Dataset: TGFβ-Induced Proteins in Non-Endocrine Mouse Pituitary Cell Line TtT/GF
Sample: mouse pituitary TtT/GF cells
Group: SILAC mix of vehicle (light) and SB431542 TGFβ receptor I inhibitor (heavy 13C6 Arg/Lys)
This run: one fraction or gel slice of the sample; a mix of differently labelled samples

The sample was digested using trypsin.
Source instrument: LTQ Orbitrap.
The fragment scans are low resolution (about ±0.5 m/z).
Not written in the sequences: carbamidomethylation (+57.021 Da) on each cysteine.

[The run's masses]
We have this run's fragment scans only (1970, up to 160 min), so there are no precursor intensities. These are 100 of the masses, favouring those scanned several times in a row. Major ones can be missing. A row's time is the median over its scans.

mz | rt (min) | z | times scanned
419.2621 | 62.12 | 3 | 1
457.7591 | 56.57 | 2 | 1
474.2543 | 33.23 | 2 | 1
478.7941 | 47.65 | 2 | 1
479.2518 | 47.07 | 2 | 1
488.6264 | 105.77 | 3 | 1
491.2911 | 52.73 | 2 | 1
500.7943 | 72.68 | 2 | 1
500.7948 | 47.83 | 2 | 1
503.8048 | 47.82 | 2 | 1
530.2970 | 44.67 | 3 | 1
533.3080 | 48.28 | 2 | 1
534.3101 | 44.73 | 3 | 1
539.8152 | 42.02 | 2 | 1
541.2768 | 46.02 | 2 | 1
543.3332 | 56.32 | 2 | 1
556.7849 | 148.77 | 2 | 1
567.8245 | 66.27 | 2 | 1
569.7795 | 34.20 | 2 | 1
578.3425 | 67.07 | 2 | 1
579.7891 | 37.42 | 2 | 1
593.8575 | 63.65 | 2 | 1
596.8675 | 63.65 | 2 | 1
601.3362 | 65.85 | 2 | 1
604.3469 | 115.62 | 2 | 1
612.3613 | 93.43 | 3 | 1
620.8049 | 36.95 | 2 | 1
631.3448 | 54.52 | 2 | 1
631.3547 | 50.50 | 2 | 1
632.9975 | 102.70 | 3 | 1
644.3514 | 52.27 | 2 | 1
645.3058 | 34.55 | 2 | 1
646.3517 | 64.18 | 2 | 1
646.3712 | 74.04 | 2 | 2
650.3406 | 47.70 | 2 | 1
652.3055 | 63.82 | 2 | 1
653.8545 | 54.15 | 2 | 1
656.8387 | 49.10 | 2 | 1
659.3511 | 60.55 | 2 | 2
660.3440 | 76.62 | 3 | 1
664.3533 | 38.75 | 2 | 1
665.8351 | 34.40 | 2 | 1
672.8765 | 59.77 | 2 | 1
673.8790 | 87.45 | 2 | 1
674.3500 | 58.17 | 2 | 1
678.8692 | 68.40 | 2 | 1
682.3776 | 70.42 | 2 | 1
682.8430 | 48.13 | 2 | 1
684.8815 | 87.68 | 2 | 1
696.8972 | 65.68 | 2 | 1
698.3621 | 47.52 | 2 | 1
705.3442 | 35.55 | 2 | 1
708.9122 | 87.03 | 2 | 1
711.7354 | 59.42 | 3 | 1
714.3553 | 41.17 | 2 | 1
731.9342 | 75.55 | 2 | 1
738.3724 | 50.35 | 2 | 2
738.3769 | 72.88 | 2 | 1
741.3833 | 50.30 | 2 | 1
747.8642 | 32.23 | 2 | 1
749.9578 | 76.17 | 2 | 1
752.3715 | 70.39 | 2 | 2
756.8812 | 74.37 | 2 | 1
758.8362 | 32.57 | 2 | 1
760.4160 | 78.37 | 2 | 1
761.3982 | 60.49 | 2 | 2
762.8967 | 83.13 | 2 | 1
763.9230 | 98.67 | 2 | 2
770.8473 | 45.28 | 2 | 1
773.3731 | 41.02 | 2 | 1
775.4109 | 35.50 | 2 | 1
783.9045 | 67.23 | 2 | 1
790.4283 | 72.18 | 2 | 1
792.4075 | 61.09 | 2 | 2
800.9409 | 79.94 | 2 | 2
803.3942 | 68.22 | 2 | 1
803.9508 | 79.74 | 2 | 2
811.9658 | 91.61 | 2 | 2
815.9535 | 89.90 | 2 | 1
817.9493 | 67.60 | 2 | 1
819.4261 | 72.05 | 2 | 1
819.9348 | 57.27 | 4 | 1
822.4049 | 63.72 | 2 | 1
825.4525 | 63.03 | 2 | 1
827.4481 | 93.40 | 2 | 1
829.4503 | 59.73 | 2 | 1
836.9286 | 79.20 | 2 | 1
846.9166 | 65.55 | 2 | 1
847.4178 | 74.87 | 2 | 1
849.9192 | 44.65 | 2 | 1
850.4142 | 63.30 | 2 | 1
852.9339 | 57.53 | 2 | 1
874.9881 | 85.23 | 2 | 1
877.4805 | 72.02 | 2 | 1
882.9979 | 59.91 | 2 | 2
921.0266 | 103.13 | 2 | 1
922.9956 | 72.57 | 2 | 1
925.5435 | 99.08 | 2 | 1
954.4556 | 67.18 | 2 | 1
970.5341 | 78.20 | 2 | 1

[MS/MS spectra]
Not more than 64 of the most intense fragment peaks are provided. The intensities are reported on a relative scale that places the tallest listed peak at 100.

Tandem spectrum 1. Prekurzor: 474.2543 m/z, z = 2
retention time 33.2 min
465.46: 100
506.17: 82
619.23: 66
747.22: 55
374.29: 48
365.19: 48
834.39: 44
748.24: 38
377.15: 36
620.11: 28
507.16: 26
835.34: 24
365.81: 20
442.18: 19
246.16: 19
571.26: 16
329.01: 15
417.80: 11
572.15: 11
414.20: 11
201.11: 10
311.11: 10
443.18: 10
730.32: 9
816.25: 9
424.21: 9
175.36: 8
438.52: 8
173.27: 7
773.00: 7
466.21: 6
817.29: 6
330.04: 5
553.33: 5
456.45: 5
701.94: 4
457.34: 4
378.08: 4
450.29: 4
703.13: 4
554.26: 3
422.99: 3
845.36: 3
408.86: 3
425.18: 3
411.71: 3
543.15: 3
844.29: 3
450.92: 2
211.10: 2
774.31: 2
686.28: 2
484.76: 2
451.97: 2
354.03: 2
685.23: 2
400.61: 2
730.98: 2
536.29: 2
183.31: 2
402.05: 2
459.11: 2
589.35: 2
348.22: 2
Peak identities:
  246.16 y2 +AR
  377.15 y3 +M
  506.17 y4 +E
  619.23 y5 +L
  747.22 y6 +Q
  374.29 y6++
  834.39 y7 +S
  417.80 y7++
  201.11 b2 +IS
  329.01 b3 +Q
  442.18 b4 +L
  571.26 b5 +E
  730.32 y6-NH3
  816.25 y7-H2O
  311.11 b3-H2O
  424.21 b4-H2O
  553.33 b5-H2O
  685.23 b6-NH3
  414.20 a4
  465.46 precursor-H2O++
  378.08 y3 isotope
  507.16 y4 isotope
  620.11 y5 isotope
  835.34 y7 isotope
Possible identities:
  ISQLEMAR	99%
Protein: Moesin (Msn, P26041)

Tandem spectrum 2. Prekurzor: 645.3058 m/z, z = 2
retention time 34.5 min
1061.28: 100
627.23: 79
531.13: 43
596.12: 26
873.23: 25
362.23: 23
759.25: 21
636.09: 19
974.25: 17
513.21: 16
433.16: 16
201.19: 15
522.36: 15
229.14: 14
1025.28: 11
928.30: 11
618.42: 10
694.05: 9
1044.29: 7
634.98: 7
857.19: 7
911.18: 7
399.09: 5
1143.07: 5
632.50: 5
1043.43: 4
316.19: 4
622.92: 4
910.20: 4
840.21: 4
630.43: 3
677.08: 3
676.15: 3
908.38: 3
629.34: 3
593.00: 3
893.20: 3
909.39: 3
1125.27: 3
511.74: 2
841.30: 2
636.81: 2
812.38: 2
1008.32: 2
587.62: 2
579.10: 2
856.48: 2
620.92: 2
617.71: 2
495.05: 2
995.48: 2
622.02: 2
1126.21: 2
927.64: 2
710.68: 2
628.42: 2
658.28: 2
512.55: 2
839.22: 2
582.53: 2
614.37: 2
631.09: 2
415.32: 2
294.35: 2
Peak identities:
  362.23 y3 +SQK
  433.16 y4 +A
  596.12 y5 +Y
  759.25 y6 +Y
  873.23 y7 +N
  974.25 y8 +T
  1061.28 y9 +S
  587.62 y10++ +I
  229.14 b2 +DI
  694.05 b6
  857.19 b7 +Y
  928.30 b8 +A
  1043.43 y9-H2O
  1044.29 y9-NH3
  522.36 y9-H2O++
  399.09 b4-H2O
  513.21 b5-H2O
  676.15 b6-H2O
  677.08 b6-NH3
  839.22 b7-H2O
  840.21 b7-NH3
  910.20 b8-H2O
  911.18 b8-NH3
  1125.27 b10-H2O
  201.19 a2
  531.13 b5 or y9++
  636.09 precursor-H2O++
  841.30 b7-NH3 isotope
Possible identities:
  DISTNYYASQK	99%
Protein: Endoplasmin (Hsp90b1, P08113)

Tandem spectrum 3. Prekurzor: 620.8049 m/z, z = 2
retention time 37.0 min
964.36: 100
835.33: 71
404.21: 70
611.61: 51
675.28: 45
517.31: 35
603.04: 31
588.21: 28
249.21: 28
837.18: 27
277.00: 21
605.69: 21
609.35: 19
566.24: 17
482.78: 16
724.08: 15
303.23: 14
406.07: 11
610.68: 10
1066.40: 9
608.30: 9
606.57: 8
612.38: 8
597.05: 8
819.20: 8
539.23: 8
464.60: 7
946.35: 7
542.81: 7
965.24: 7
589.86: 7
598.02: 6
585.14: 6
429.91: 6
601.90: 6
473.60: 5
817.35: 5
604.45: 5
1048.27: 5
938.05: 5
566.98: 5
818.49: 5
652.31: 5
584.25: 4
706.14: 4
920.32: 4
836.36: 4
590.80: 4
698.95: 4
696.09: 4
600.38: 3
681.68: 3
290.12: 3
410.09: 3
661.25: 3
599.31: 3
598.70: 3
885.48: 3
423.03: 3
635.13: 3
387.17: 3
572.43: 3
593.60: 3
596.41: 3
Peak identities:
  303.23 y2 +QR
  404.21 y3 +T
  517.31 y4 +L
  588.21 y5 +A
  675.28 y6 +S
  835.33 y7 +C
  964.36 y8 +E
  482.78 y8++
  539.23 y9++ +L
  277.00 b2 +YL
  406.07 b3 +E
  566.24 b4 +C
  724.08 b6 +SA
  837.18 b7 +L
  1066.40 b9 +TQ
  387.17 y3-NH3
  817.35 y7-H2O
  946.35 y8-H2O
  635.13 b5-H2O
  706.14 b6-H2O
  819.20 b7-H2O
  920.32 b8-H2O
  1048.27 b9-H2O
  249.21 a2
  611.61 precursor-H2O++
  836.36 y7 isotope
  965.24 y8 isotope
Possible identities:
  YLECSALTQR	99%
Protein: Ras-related C3 botulinum toxin substrate 1 (Rac1, P63001) (or a close relative)

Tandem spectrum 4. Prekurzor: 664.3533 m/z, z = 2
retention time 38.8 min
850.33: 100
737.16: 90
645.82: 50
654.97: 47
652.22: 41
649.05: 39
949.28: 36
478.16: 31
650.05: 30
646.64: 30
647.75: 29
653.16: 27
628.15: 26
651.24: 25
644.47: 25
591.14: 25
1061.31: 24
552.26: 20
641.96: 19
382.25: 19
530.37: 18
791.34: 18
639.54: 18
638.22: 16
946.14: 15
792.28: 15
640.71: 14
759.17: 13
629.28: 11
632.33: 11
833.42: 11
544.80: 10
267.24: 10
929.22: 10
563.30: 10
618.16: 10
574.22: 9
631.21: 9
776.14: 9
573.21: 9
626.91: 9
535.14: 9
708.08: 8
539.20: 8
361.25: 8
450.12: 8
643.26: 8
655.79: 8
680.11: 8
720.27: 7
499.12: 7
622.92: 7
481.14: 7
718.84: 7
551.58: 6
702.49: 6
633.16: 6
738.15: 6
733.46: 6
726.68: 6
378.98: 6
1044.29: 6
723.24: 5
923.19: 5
Peak identities:
  267.24 y2 +NK(+6)
  382.25 y3 +D
  552.26 y5 +GL
  737.16 y7 +AN
  850.33 y8 +L
  949.28 y9 +V
  539.20 y10++ +Q
  378.98 b3 +YSQ
  478.16 b4 +V
  591.14 b5 +L
  776.14 b7 +AN
  1061.31 b10 +GLD
  535.14 y5-NH3
  720.27 y7-NH3
  573.21 b5-H2O
  574.22 b5-NH3
  759.17 b7-NH3
  929.22 b9-NH3
  1044.29 b10-NH3
  450.12 a4
  563.30 a5
  833.42 b8 or y8-NH3
  654.97 precursor-H2O++
  738.15 y7 isotope
Possible identities:
  YSQVLANGLDNK(+6)	99%
Protein: Small ribosomal subunit protein uS13 (Rps18, P62270)

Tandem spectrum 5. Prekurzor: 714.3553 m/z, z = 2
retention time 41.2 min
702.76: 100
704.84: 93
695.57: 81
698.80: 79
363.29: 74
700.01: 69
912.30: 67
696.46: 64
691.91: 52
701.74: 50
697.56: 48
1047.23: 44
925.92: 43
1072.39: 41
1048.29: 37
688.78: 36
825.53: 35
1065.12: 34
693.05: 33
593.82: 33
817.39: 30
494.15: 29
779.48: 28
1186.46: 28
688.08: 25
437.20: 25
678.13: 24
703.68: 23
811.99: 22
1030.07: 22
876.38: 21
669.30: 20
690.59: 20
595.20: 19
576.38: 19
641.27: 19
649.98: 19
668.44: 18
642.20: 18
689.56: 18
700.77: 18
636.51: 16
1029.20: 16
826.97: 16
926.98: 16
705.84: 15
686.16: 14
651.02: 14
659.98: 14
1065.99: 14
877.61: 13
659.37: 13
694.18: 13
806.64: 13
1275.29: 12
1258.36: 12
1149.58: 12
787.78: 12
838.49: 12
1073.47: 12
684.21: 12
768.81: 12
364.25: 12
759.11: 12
Peak identities:
  363.29 y3 +PIK(+6)
  494.15 y4 +M
  595.20 y5 +T
  825.53 y7 +TE
  912.30 y8 +S
  1072.39 y9 +C
  1186.46 y10 +N
  593.82 y10++
  1275.29 b12
  686.16 b7-H2O
  1047.23 b10-H2O
  1258.36 b12-NH3
  364.25 y3 isotope
  1048.29 b10-H2O isotope
  1073.47 y9 isotope
Possible identities:
  AGLNCSTETMPIK(+6)	99%
Protein: Eukaryotic translation initiation factor 2 subunit 1 (Eif2s1, Q6ZWX6)

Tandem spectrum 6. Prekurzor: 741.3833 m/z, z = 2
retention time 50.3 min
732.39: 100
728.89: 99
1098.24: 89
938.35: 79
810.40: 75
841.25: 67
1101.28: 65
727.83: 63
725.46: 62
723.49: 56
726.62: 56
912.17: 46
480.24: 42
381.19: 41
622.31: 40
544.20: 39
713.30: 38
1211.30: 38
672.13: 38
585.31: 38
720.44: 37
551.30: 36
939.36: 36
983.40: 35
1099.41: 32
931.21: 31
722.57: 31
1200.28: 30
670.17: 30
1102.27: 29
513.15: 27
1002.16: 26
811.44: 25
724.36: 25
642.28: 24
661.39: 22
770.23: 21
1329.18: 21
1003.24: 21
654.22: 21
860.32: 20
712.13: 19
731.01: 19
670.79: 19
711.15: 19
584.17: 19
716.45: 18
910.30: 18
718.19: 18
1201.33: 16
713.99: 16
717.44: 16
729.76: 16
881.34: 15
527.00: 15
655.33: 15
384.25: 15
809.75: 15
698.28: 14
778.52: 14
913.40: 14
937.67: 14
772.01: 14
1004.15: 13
Peak identities:
  381.19 y3 +VEK(+6)
  480.24 y4 +V
  551.30 y5 +A
  622.31 y6 +A
  810.40 y8 +GM
  881.34 y9 +A
  938.35 y10 +G
  1098.24 y11 +C
  1211.30 y12 +L
  670.17 y13++ +Q
  384.25 b4
  544.20 b5 +C
  672.13 b7 +GA
  860.32 b9 +GM
  931.21 b10 +A
  1002.16 b11 +A
  1101.28 b12 +V
  527.00 b5-NH3
  584.17 b6-NH3
  654.22 b7-H2O
  711.15 b8-H2O
  712.13 b8-NH3
  732.39 precursor-H2O++
  811.44 y8 isotope
  939.36 y10 isotope
  1003.24 b11 isotope
  1099.41 y11 isotope
  1102.27 b12 isotope
Possible identities:
  AAQLCGAGMAAVVEK(+6)	99%
Protein: Hexokinase-1 (Hk1, P17710)

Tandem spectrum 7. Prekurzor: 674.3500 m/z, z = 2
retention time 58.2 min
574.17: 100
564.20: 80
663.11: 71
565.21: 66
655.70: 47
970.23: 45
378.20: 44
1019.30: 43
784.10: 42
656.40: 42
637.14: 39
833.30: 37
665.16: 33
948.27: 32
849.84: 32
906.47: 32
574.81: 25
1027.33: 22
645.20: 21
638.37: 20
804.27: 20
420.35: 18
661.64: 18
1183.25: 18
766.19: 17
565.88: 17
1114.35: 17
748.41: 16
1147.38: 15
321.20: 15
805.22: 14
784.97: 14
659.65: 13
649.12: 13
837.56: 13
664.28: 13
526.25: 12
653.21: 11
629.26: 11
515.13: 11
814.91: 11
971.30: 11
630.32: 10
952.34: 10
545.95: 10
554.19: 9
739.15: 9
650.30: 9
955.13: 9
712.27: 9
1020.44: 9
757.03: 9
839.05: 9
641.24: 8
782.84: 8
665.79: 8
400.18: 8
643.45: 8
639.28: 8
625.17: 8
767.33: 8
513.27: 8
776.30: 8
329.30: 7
Peak identities:
  378.20 y4
  564.20 y5 +W
  663.11 y6 +V
  776.30 y7 +L
  833.30 y8 +G
  948.27 y9 +D
  1019.30 y10 +A
  1147.38 y11 +Q
  574.17 y11++
  400.18 b4
  515.13 b5 +D
  784.10 b8 +GLV
  970.23 b9 +W
  1027.33 b10 +G
  1114.35 b11 +S
  766.19 b8-H2O
  952.34 b9-H2O
  665.16 precursor-H2O++
  664.28 y6 isotope
  784.97 b8 isotope
  971.30 b9 isotope
  1020.44 y10 isotope
Possible identities:
  SIQADGLVWGSSK	99%
Protein: Elongation factor 1-beta (Eef1b, O70251)

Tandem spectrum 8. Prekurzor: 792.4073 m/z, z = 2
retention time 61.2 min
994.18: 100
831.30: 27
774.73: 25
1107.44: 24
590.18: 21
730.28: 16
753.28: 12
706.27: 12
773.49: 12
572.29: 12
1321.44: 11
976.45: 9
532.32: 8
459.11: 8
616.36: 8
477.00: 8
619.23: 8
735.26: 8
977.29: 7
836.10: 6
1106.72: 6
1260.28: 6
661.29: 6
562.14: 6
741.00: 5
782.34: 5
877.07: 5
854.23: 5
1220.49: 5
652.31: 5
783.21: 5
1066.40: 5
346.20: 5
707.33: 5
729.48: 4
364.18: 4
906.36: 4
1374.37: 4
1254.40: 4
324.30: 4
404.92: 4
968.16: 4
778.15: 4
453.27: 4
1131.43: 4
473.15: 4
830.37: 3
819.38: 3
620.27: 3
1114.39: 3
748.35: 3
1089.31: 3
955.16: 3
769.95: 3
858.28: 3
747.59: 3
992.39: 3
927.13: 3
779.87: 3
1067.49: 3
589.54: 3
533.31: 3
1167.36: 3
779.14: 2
Peak identities:
  453.27 y4
  730.28 y6 +NY
  831.30 y7 +T
  994.18 y8 +Y
  1107.44 y9 +I
  1220.49 y10 +L
  1321.44 y11 +T
  661.29 y11++
  364.18 b3 +YVT
  477.00 b4 +L
  590.18 b5 +I
  753.28 b6 +Y
  854.23 b7 +T
  1131.43 b9 +NY
  1374.37 b11 +EN
  976.45 y8-H2O
  1089.31 y9-H2O
  459.11 b4-H2O
  572.29 b5-H2O
  735.26 b6-H2O
  1114.39 b9-NH3
  562.14 a5
Possible identities:
  YVTLIYTNYENGK(+6)	99%
Protein: Glutathione S-transferase P 1 (Gstp1, P19157)

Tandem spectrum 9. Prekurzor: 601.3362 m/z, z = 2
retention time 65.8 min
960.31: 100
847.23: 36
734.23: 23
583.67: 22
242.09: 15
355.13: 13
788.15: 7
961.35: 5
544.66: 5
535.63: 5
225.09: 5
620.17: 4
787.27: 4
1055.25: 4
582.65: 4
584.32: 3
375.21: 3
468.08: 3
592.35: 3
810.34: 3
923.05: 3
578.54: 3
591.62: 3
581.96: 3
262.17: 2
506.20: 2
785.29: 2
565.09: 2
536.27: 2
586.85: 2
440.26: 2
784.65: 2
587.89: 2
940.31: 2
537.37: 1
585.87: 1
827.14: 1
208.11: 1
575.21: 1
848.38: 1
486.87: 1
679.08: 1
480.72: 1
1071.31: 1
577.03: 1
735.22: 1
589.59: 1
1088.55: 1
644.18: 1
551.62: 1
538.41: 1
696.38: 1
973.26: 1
Peak identities:
  262.17 y2 +DK
  375.21 y3 +L
  506.20 y4 +M
  620.17 y5 +N
  734.23 y6 +N
  847.23 y7 +I
  960.31 y8 +L
  544.66 y9++ +Q
  242.09 b2 +IQ
  355.13 b3 +L
  468.08 b4 +I
  1055.25 b9
  225.09 b2-NH3
  565.09 b5-NH3
  810.34 b7-NH3
  592.35 precursor-H2O++
  735.22 y6 isotope
  848.38 y7 isotope
  961.35 y8 isotope
Possible identities:
  IQLINNMLDK	99%
Protein: Phosphoglycerate kinase 1 (Pgk1, P09411)

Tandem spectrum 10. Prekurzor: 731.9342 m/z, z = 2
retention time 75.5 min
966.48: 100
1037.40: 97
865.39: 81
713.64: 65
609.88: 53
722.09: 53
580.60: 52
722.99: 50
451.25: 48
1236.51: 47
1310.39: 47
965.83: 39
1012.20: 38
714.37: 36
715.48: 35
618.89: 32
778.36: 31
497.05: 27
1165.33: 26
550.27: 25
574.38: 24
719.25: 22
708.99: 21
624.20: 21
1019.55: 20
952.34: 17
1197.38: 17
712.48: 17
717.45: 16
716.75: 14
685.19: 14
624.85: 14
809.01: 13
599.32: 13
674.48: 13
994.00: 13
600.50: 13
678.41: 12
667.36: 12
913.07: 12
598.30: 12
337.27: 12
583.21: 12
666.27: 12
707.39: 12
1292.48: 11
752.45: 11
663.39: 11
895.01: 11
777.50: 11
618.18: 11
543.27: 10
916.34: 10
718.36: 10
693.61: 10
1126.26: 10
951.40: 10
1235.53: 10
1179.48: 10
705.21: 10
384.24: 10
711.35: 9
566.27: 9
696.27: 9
Peak identities:
  337.27 y3 +AIK(+6)
  451.25 y4 +N
  550.27 y5 +V
  663.39 y6 +L
  778.36 y7 +D
  865.39 y8 +S
  966.48 y9 +T
  1037.40 y10 +A
  1165.33 y11 +Q
  583.21 y11++
  1236.51 y12 +A
  618.89 y12++
  497.05 b5
  598.30 b6 +T
  685.19 b7 +S
  1012.20 b10 +DLV
  1126.26 b11 +N
  1197.38 b12 +A
  1310.39 b13 +I
  1179.48 b12-H2O
  1292.48 b13-H2O
Possible identities:
  ILAQATSDLVNAIK(+6)	99%
Protein: Talin-1 (Tln1, P26039)

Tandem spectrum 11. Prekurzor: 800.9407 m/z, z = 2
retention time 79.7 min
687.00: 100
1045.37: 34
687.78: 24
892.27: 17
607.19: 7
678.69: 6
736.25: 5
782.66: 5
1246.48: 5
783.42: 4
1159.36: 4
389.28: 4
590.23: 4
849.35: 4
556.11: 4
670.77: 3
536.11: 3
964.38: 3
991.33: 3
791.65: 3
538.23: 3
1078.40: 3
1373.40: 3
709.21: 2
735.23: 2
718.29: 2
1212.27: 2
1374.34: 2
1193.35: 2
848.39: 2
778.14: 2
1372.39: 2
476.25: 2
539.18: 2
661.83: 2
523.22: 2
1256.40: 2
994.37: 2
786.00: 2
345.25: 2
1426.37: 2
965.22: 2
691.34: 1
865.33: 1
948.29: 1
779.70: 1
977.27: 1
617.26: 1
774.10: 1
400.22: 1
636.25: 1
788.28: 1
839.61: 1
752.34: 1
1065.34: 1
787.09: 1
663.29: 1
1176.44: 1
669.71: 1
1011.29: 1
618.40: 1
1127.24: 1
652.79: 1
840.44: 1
Peak identities:
  389.28 y4
  536.11 y5 +F
  607.19 y6 +A
  736.25 y7 +E
  849.35 y8 +L
  1045.37 y10 +PV
  1159.36 y11 +N
  1246.48 y12 +S
  556.11 b5
  590.23 y6-NH3
  718.29 y7-H2O
  538.23 b5-H2O
  848.39 b8-NH3
Possible identities:
  LLQSNPVLEAFGNAK	99%
Protein: Unconventional myosin-Ic (Myo1c, Q9WTI7) (or a close relative)

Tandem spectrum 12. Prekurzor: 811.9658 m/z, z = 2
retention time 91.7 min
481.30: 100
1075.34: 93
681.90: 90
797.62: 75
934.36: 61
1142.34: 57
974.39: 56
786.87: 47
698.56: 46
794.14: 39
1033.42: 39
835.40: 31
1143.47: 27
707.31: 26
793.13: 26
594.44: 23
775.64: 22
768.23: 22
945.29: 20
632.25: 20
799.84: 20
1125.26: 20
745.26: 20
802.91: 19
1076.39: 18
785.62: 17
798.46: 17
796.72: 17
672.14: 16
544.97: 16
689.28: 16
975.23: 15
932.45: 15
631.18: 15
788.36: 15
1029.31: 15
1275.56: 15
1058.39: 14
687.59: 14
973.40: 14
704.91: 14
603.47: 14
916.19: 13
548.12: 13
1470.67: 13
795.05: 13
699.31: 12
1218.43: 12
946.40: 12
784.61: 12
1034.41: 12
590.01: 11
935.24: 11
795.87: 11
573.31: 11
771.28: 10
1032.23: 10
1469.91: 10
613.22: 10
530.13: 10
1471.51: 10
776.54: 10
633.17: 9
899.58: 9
Peak identities:
  481.30 y4
  594.44 y5 +I
  707.31 y6 +L
  835.40 y7 +Q
  934.36 y8 +V
  1033.42 y9 +V
  1218.43 y11 +NA
  590.01 b6
  788.36 b8 +VV
  916.19 b9 +Q
  1029.31 b10 +L
  1142.34 b11 +I
  1470.67 b14 +SLQ
  672.14 b7-NH3
  771.28 b8-NH3
  689.28 b7 or y6-H2O
  802.91 precursor-H2O++
  935.24 y8 isotope
  1034.41 y9 isotope
  1143.47 b11 isotope
  1471.51 b14 isotope
Possible identities:
  AFGENAVVQLISLQK(+6)	99%
Protein: von Willebrand factor A domain-containing protein 5A (Vwa5a, Q99KC8)

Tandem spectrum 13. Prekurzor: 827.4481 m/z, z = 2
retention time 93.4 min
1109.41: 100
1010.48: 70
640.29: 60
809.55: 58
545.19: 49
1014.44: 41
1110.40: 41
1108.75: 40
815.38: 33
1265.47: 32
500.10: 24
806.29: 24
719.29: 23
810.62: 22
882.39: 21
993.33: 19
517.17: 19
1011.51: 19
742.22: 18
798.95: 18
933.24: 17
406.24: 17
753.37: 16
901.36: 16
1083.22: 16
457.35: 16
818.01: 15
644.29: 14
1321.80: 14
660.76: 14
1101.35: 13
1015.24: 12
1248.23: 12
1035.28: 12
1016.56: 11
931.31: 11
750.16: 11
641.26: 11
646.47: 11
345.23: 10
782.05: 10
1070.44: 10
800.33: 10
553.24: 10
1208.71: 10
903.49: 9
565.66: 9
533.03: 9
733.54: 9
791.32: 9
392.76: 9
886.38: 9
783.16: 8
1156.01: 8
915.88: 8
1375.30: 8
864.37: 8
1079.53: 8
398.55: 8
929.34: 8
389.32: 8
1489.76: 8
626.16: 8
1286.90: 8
Peak identities:
  406.24 y4
  553.24 y5 +F
  640.29 y6 +S
  753.37 y7 +I
  882.39 y8 +E
  1010.48 y9 +Q
  1109.41 y10 +V
  1208.71 y11 +V
  1265.47 y12 +G
  742.22 y14++ +FA
  545.19 b6
  644.29 b7 +V
  901.36 b9 +QE
  1014.44 b10 +I
  864.37 y8-H2O
  626.16 b7-H2O
  1489.76 b15-H2O
  517.17 a6
  641.26 y6 isotope
  1011.51 y9 isotope
  1015.24 b10 isotope
  1110.40 y10 isotope
Possible identities:
  LGFAGVVQEISFGTTK	99%
Protein: T-complex protein 1 subunit epsilon (Cct5, P80316)

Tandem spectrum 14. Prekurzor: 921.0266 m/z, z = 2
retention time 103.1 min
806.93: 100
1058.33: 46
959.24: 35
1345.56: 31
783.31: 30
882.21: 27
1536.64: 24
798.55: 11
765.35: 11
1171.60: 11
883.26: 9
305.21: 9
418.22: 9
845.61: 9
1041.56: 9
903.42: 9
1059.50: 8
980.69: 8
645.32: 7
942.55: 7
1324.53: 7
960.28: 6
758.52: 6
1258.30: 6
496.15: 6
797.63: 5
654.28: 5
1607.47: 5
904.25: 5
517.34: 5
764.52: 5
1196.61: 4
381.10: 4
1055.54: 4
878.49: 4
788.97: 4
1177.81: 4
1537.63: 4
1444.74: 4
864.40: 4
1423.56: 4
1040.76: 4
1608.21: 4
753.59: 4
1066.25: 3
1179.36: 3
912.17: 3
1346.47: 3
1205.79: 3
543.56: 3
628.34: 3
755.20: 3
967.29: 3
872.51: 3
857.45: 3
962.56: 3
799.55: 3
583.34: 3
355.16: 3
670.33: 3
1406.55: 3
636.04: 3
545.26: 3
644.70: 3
Peak identities:
  305.21 y3 +ASK
  418.22 y4 +L
  517.34 y5 +V
  645.32 y6 +Q
  845.61 y8 +SI
  959.24 y9 +N
  1058.33 y10 +V
  1171.60 y11 +I
  1345.56 y13 +SS
  1444.74 y14 +V
  806.93 y16++ +PA
  496.15 b5
  583.34 b6 +S
  670.33 b7 +S
  783.31 b8 +I
  882.21 b9 +V
  1196.61 b12 +NSI
  1324.53 b13 +Q
  1423.56 b14 +V
  1536.64 b15 +L
  628.34 y6-NH3
  942.55 y9-NH3
  1041.56 y10-NH3
  765.35 b8-H2O
  864.40 b9-H2O
  1406.55 b14-NH3
  755.20 a8
  1055.54 a11
  883.26 b9 isotope
  960.28 y9 isotope
  1059.50 y10 isotope
  1346.47 y13 isotope
  1537.63 b15 isotope
Possible identities:
  VEPAVSSIVNSIQVLASK	99%
Protein: Ribosome-binding protein 1 (Rrbp1, Q99PL5)

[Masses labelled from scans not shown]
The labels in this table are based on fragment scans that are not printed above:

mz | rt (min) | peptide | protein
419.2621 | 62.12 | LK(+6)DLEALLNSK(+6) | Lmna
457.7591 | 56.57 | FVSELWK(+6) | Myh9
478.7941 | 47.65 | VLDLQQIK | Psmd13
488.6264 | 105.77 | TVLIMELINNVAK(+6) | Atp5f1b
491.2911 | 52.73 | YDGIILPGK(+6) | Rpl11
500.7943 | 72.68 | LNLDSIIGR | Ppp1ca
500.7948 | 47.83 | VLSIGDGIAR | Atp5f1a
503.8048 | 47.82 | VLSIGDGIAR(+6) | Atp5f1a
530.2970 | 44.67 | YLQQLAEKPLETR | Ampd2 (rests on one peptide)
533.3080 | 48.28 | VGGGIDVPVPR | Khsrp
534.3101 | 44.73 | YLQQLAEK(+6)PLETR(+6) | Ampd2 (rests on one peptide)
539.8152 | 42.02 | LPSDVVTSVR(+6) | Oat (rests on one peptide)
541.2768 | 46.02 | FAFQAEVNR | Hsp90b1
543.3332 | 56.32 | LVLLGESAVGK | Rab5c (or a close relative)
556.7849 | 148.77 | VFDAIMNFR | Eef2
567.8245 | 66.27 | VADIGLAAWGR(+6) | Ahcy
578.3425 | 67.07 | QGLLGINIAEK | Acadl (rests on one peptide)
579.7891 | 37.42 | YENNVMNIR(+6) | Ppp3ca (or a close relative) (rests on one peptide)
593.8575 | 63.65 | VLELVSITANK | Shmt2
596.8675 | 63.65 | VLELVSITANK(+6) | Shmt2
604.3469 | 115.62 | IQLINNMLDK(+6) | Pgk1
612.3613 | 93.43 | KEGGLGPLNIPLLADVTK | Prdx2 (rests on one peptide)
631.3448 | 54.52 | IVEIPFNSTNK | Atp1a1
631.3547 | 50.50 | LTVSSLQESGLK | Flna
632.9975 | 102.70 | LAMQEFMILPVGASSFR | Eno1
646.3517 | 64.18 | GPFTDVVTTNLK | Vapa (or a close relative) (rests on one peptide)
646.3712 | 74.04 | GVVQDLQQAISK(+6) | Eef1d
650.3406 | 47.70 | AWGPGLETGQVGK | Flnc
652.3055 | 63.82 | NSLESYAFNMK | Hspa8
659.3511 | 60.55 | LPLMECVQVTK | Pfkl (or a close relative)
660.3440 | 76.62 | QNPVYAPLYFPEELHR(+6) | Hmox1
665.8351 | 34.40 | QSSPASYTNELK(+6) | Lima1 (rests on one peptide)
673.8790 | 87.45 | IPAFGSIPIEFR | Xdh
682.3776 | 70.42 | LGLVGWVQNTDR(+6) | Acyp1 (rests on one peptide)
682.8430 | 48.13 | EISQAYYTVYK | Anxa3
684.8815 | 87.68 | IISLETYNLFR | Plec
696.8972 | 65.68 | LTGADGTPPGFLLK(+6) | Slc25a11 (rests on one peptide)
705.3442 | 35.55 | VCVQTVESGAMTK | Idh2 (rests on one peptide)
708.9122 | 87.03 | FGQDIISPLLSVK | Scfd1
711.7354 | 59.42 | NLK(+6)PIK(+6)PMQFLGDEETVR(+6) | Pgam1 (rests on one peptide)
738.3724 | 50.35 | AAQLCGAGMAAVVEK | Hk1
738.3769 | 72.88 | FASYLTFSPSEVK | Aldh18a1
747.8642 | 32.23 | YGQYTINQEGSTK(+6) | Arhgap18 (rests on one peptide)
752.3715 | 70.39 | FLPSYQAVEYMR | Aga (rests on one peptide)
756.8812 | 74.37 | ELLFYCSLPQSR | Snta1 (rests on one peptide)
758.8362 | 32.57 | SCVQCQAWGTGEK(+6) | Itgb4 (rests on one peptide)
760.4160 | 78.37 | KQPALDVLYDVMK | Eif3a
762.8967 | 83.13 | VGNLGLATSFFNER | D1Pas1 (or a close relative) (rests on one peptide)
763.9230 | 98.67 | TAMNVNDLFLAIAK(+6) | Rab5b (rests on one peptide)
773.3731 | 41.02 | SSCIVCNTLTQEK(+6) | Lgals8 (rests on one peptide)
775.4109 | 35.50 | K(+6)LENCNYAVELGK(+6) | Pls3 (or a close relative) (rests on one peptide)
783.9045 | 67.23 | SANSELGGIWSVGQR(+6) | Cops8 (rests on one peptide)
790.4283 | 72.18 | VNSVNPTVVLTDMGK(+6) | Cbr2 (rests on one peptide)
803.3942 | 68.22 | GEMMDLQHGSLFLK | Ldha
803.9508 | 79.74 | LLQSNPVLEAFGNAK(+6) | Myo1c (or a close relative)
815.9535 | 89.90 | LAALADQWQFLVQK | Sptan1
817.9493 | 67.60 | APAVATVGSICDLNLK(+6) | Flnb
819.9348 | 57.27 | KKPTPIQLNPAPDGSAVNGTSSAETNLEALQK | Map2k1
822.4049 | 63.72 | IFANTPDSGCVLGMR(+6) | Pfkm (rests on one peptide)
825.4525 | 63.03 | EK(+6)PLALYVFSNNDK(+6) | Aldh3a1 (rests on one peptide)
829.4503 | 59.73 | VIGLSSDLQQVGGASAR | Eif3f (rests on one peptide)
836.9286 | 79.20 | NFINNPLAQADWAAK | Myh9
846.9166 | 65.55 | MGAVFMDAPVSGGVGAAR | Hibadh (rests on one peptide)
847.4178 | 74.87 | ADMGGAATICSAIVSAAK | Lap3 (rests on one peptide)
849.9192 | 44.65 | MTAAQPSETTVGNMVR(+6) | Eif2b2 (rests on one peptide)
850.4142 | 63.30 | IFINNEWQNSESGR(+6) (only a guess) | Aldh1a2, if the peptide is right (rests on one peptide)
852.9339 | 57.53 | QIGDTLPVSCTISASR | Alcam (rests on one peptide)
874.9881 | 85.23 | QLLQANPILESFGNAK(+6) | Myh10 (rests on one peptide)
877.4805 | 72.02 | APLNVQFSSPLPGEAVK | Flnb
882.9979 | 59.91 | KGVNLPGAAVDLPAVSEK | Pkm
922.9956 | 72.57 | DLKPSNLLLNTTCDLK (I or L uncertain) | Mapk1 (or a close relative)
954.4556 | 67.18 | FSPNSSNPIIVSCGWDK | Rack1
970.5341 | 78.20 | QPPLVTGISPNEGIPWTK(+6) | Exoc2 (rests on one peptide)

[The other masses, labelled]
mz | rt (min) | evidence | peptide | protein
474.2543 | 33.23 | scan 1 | ISQLEMAR | Msn
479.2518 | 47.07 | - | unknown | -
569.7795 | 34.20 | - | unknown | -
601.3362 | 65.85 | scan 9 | IQLINNMLDK | Pgk1
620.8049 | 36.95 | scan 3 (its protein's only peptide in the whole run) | YLECSALTQR | Rac1 (or a close relative) (rests on one peptide)
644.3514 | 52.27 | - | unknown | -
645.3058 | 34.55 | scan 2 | DISTNYYASQK | Hsp90b1
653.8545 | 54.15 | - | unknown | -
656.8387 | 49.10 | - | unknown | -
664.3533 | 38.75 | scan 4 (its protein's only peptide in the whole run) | YSQVLANGLDNK(+6) | Rps18 (rests on one peptide)
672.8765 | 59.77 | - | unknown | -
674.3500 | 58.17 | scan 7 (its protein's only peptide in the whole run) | SIQADGLVWGSSK | Eef1b (rests on one peptide)
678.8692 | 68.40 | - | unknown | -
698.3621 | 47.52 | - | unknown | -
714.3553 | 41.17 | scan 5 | AGLNCSTETMPIK(+6) | Eif2s1
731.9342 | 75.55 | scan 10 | ILAQATSDLVNAIK(+6) | Tln1
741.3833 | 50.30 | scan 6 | AAQLCGAGMAAVVEK(+6) | Hk1
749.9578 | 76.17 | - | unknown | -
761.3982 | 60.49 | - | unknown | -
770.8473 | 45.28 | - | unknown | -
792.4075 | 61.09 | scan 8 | YVTLIYTNYENGK(+6) | Gstp1
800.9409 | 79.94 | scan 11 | LLQSNPVLEAFGNAK | Myo1c (or a close relative)
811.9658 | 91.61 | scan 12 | AFGENAVVQLISLQK(+6) | Vwa5a
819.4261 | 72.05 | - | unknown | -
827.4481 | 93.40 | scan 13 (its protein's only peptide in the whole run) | LGFAGVVQEISFGTTK | Cct5 (rests on one peptide)
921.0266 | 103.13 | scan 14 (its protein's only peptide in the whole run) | VEPAVSSIVNSIQVLASK | Rrbp1 (rests on one peptide)
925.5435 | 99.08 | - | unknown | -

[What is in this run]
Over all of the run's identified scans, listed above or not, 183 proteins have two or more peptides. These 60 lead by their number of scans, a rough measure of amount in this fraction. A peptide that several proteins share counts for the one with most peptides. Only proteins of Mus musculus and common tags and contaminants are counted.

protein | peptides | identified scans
Alpha-enolase (Eno1, P17182) | 2 | 72
Histone H4 (H4c1, P62806) | 3 | 69
Glyceraldehyde-3-phosphate dehydrogenase (Gapdh, P16858) | 2 | 65
Myosin-9 (Myh9, Q8VDD5) | 7 | 39
Tubulin alpha-1A chain (Tuba1a, P68369) (or a close relative) | 6 | 34
Plectin (Plec, Q9QXS1) | 19 | 33
Filamin-B (Flnb, Q80X90) | 10 | 19
Filamin-A (Flna, Q8BTM8) | 11 | 18
Phosphoglycerate kinase 1 (Pgk1, P09411) | 4 | 18
Vinculin (Vcl, Q64727) | 8 | 15
Heat shock protein HSP 90-beta (Hsp90ab1, P11499) | 6 | 15
Actin, cytoplasmic 2 (Actg1, P63260) (or a close relative) | 4 | 13
Stress-70 protein, mitochondrial (Hspa9, P38647) | 4 | 12
Heat shock cognate 71 kDa protein (Hspa8, P63017) | 7 | 11
Elongation factor 2 (Eef2, P58252) | 5 | 11
Talin-1 (Tln1, P26039) | 8 | 10
AHNAK nucleoprotein (Ahnak, E9Q616) | 7 | 10
ATP synthase F(1) complex catalytic subunit beta, mitochondrial (Atp5f1b, P56480) | 5 | 10
Tubulin beta-2A chain (Tubb2a, Q7TMM9) | 4 | 10
14-3-3 protein epsilon (Ywhae, P62259) | 2 | 10
Filamin-C (Flnc, Q8VHX6) | 6 | 9
Fibronectin (Fn1, P11276) | 6 | 9
Importin-5 (Ipo5, Q8BKC5) | 4 | 9
Cytoplasmic dynein 1 heavy chain 1 (Dync1h1, Q9JHU4) | 6 | 8
Heterogeneous nuclear ribonucleoprotein M (Hnrnpm, Q9D0E1) | 5 | 8
Unconventional myosin-Ic (Myo1c, Q9WTI7) | 3 | 8
Far upstream element-binding protein 2 (Khsrp, Q3U0V1) | 5 | 7
Elongation factor 1-delta (Eef1d, P57776) | 4 | 7
Moesin (Msn, P26041) | 4 | 7
Macrophage-capping protein (Capg, P24452) | 3 | 7
ATP-dependent 6-phosphofructokinase, liver type (Pfkl, P12382) | 3 | 7
Hexokinase-1 (Hk1, P17710) | 3 | 7
Pyruvate kinase PKM (Pkm, P52480) | 2 | 7
Spectrin alpha chain, non-erythrocytic 1 (Sptan1, P16546) | 5 | 6
Eukaryotic translation initiation factor 3 subunit A (Eif3a, P23116) | 4 | 6
Cullin-associated NEDD8-dissociated protein 1 (Cand1, Q6ZQ38) | 4 | 6
Clathrin heavy chain 1 (Cltc, Q68FD5) | 4 | 6
Serine hydroxymethyltransferase, mitochondrial (Shmt2, Q9CZN7) | 3 | 6
Endoplasmic reticulum chaperone BiP (Hspa5, P20029) | 3 | 6
Triosephosphate isomerase (Tpi1, P17751) | 2 | 6
Prelamin-A/C (Lmna, P48678) | 4 | 5
Collagen alpha-1(I) chain (Col1a1, P11087) | 4 | 5
Small ribosomal subunit protein eS25 (Rps25, P62852) | 3 | 5
Large ribosomal subunit protein eL8 (Rpl7a, P12970) | 3 | 5
Arginine--tRNA ligase, cytoplasmic (Rars1, Q9D0I9) | 3 | 5
Heterogeneous nuclear ribonucleoprotein U-like protein 2 (Hnrnpul2, Q00PI9) | 3 | 5
26S proteasome non-ATPase regulatory subunit 1 (Psmd1, Q3TXS7) | 3 | 5
Succinyl-CoA:3-ketoacid coenzyme A transferase 1, mitochondrial (Oxct1, Q9D0K2) | 3 | 5
Endoplasmin (Hsp90b1, P08113) | 3 | 5
Ras GTPase-activating-like protein IQGAP1 (Iqgap1, Q9JKF1) | 3 | 5
Fatty acid synthase (Fasn, P19096) | 3 | 5
Leukotriene A-4 hydrolase (Lta4h, P24527) | 3 | 5
UDP-glucose 6-dehydrogenase (Ugdh, O70475) | 3 | 5
L-lactate dehydrogenase A chain (Ldha, P06151) | 3 | 5
Dolichyl-diphosphooligosaccharide--protein glycosyltransferase subunit 1 (Rpn1, Q91YQ5) | 3 | 5
Calpain-2 catalytic subunit (Capn2, O08529) | 2 | 5
Staphylococcal nuclease domain-containing protein 1 (Snd1, Q78PY7) | 2 | 5
Guanine nucleotide-binding protein G(i) subunit alpha-3 (Gnai3, Q9DC51) | 3 | 4
Trifunctional enzyme subunit alpha, mitochondrial (Hadha, Q8BMS1) | 3 | 4
Myb-binding protein 1A (Mybbp1a, Q7TPV4) | 3 | 4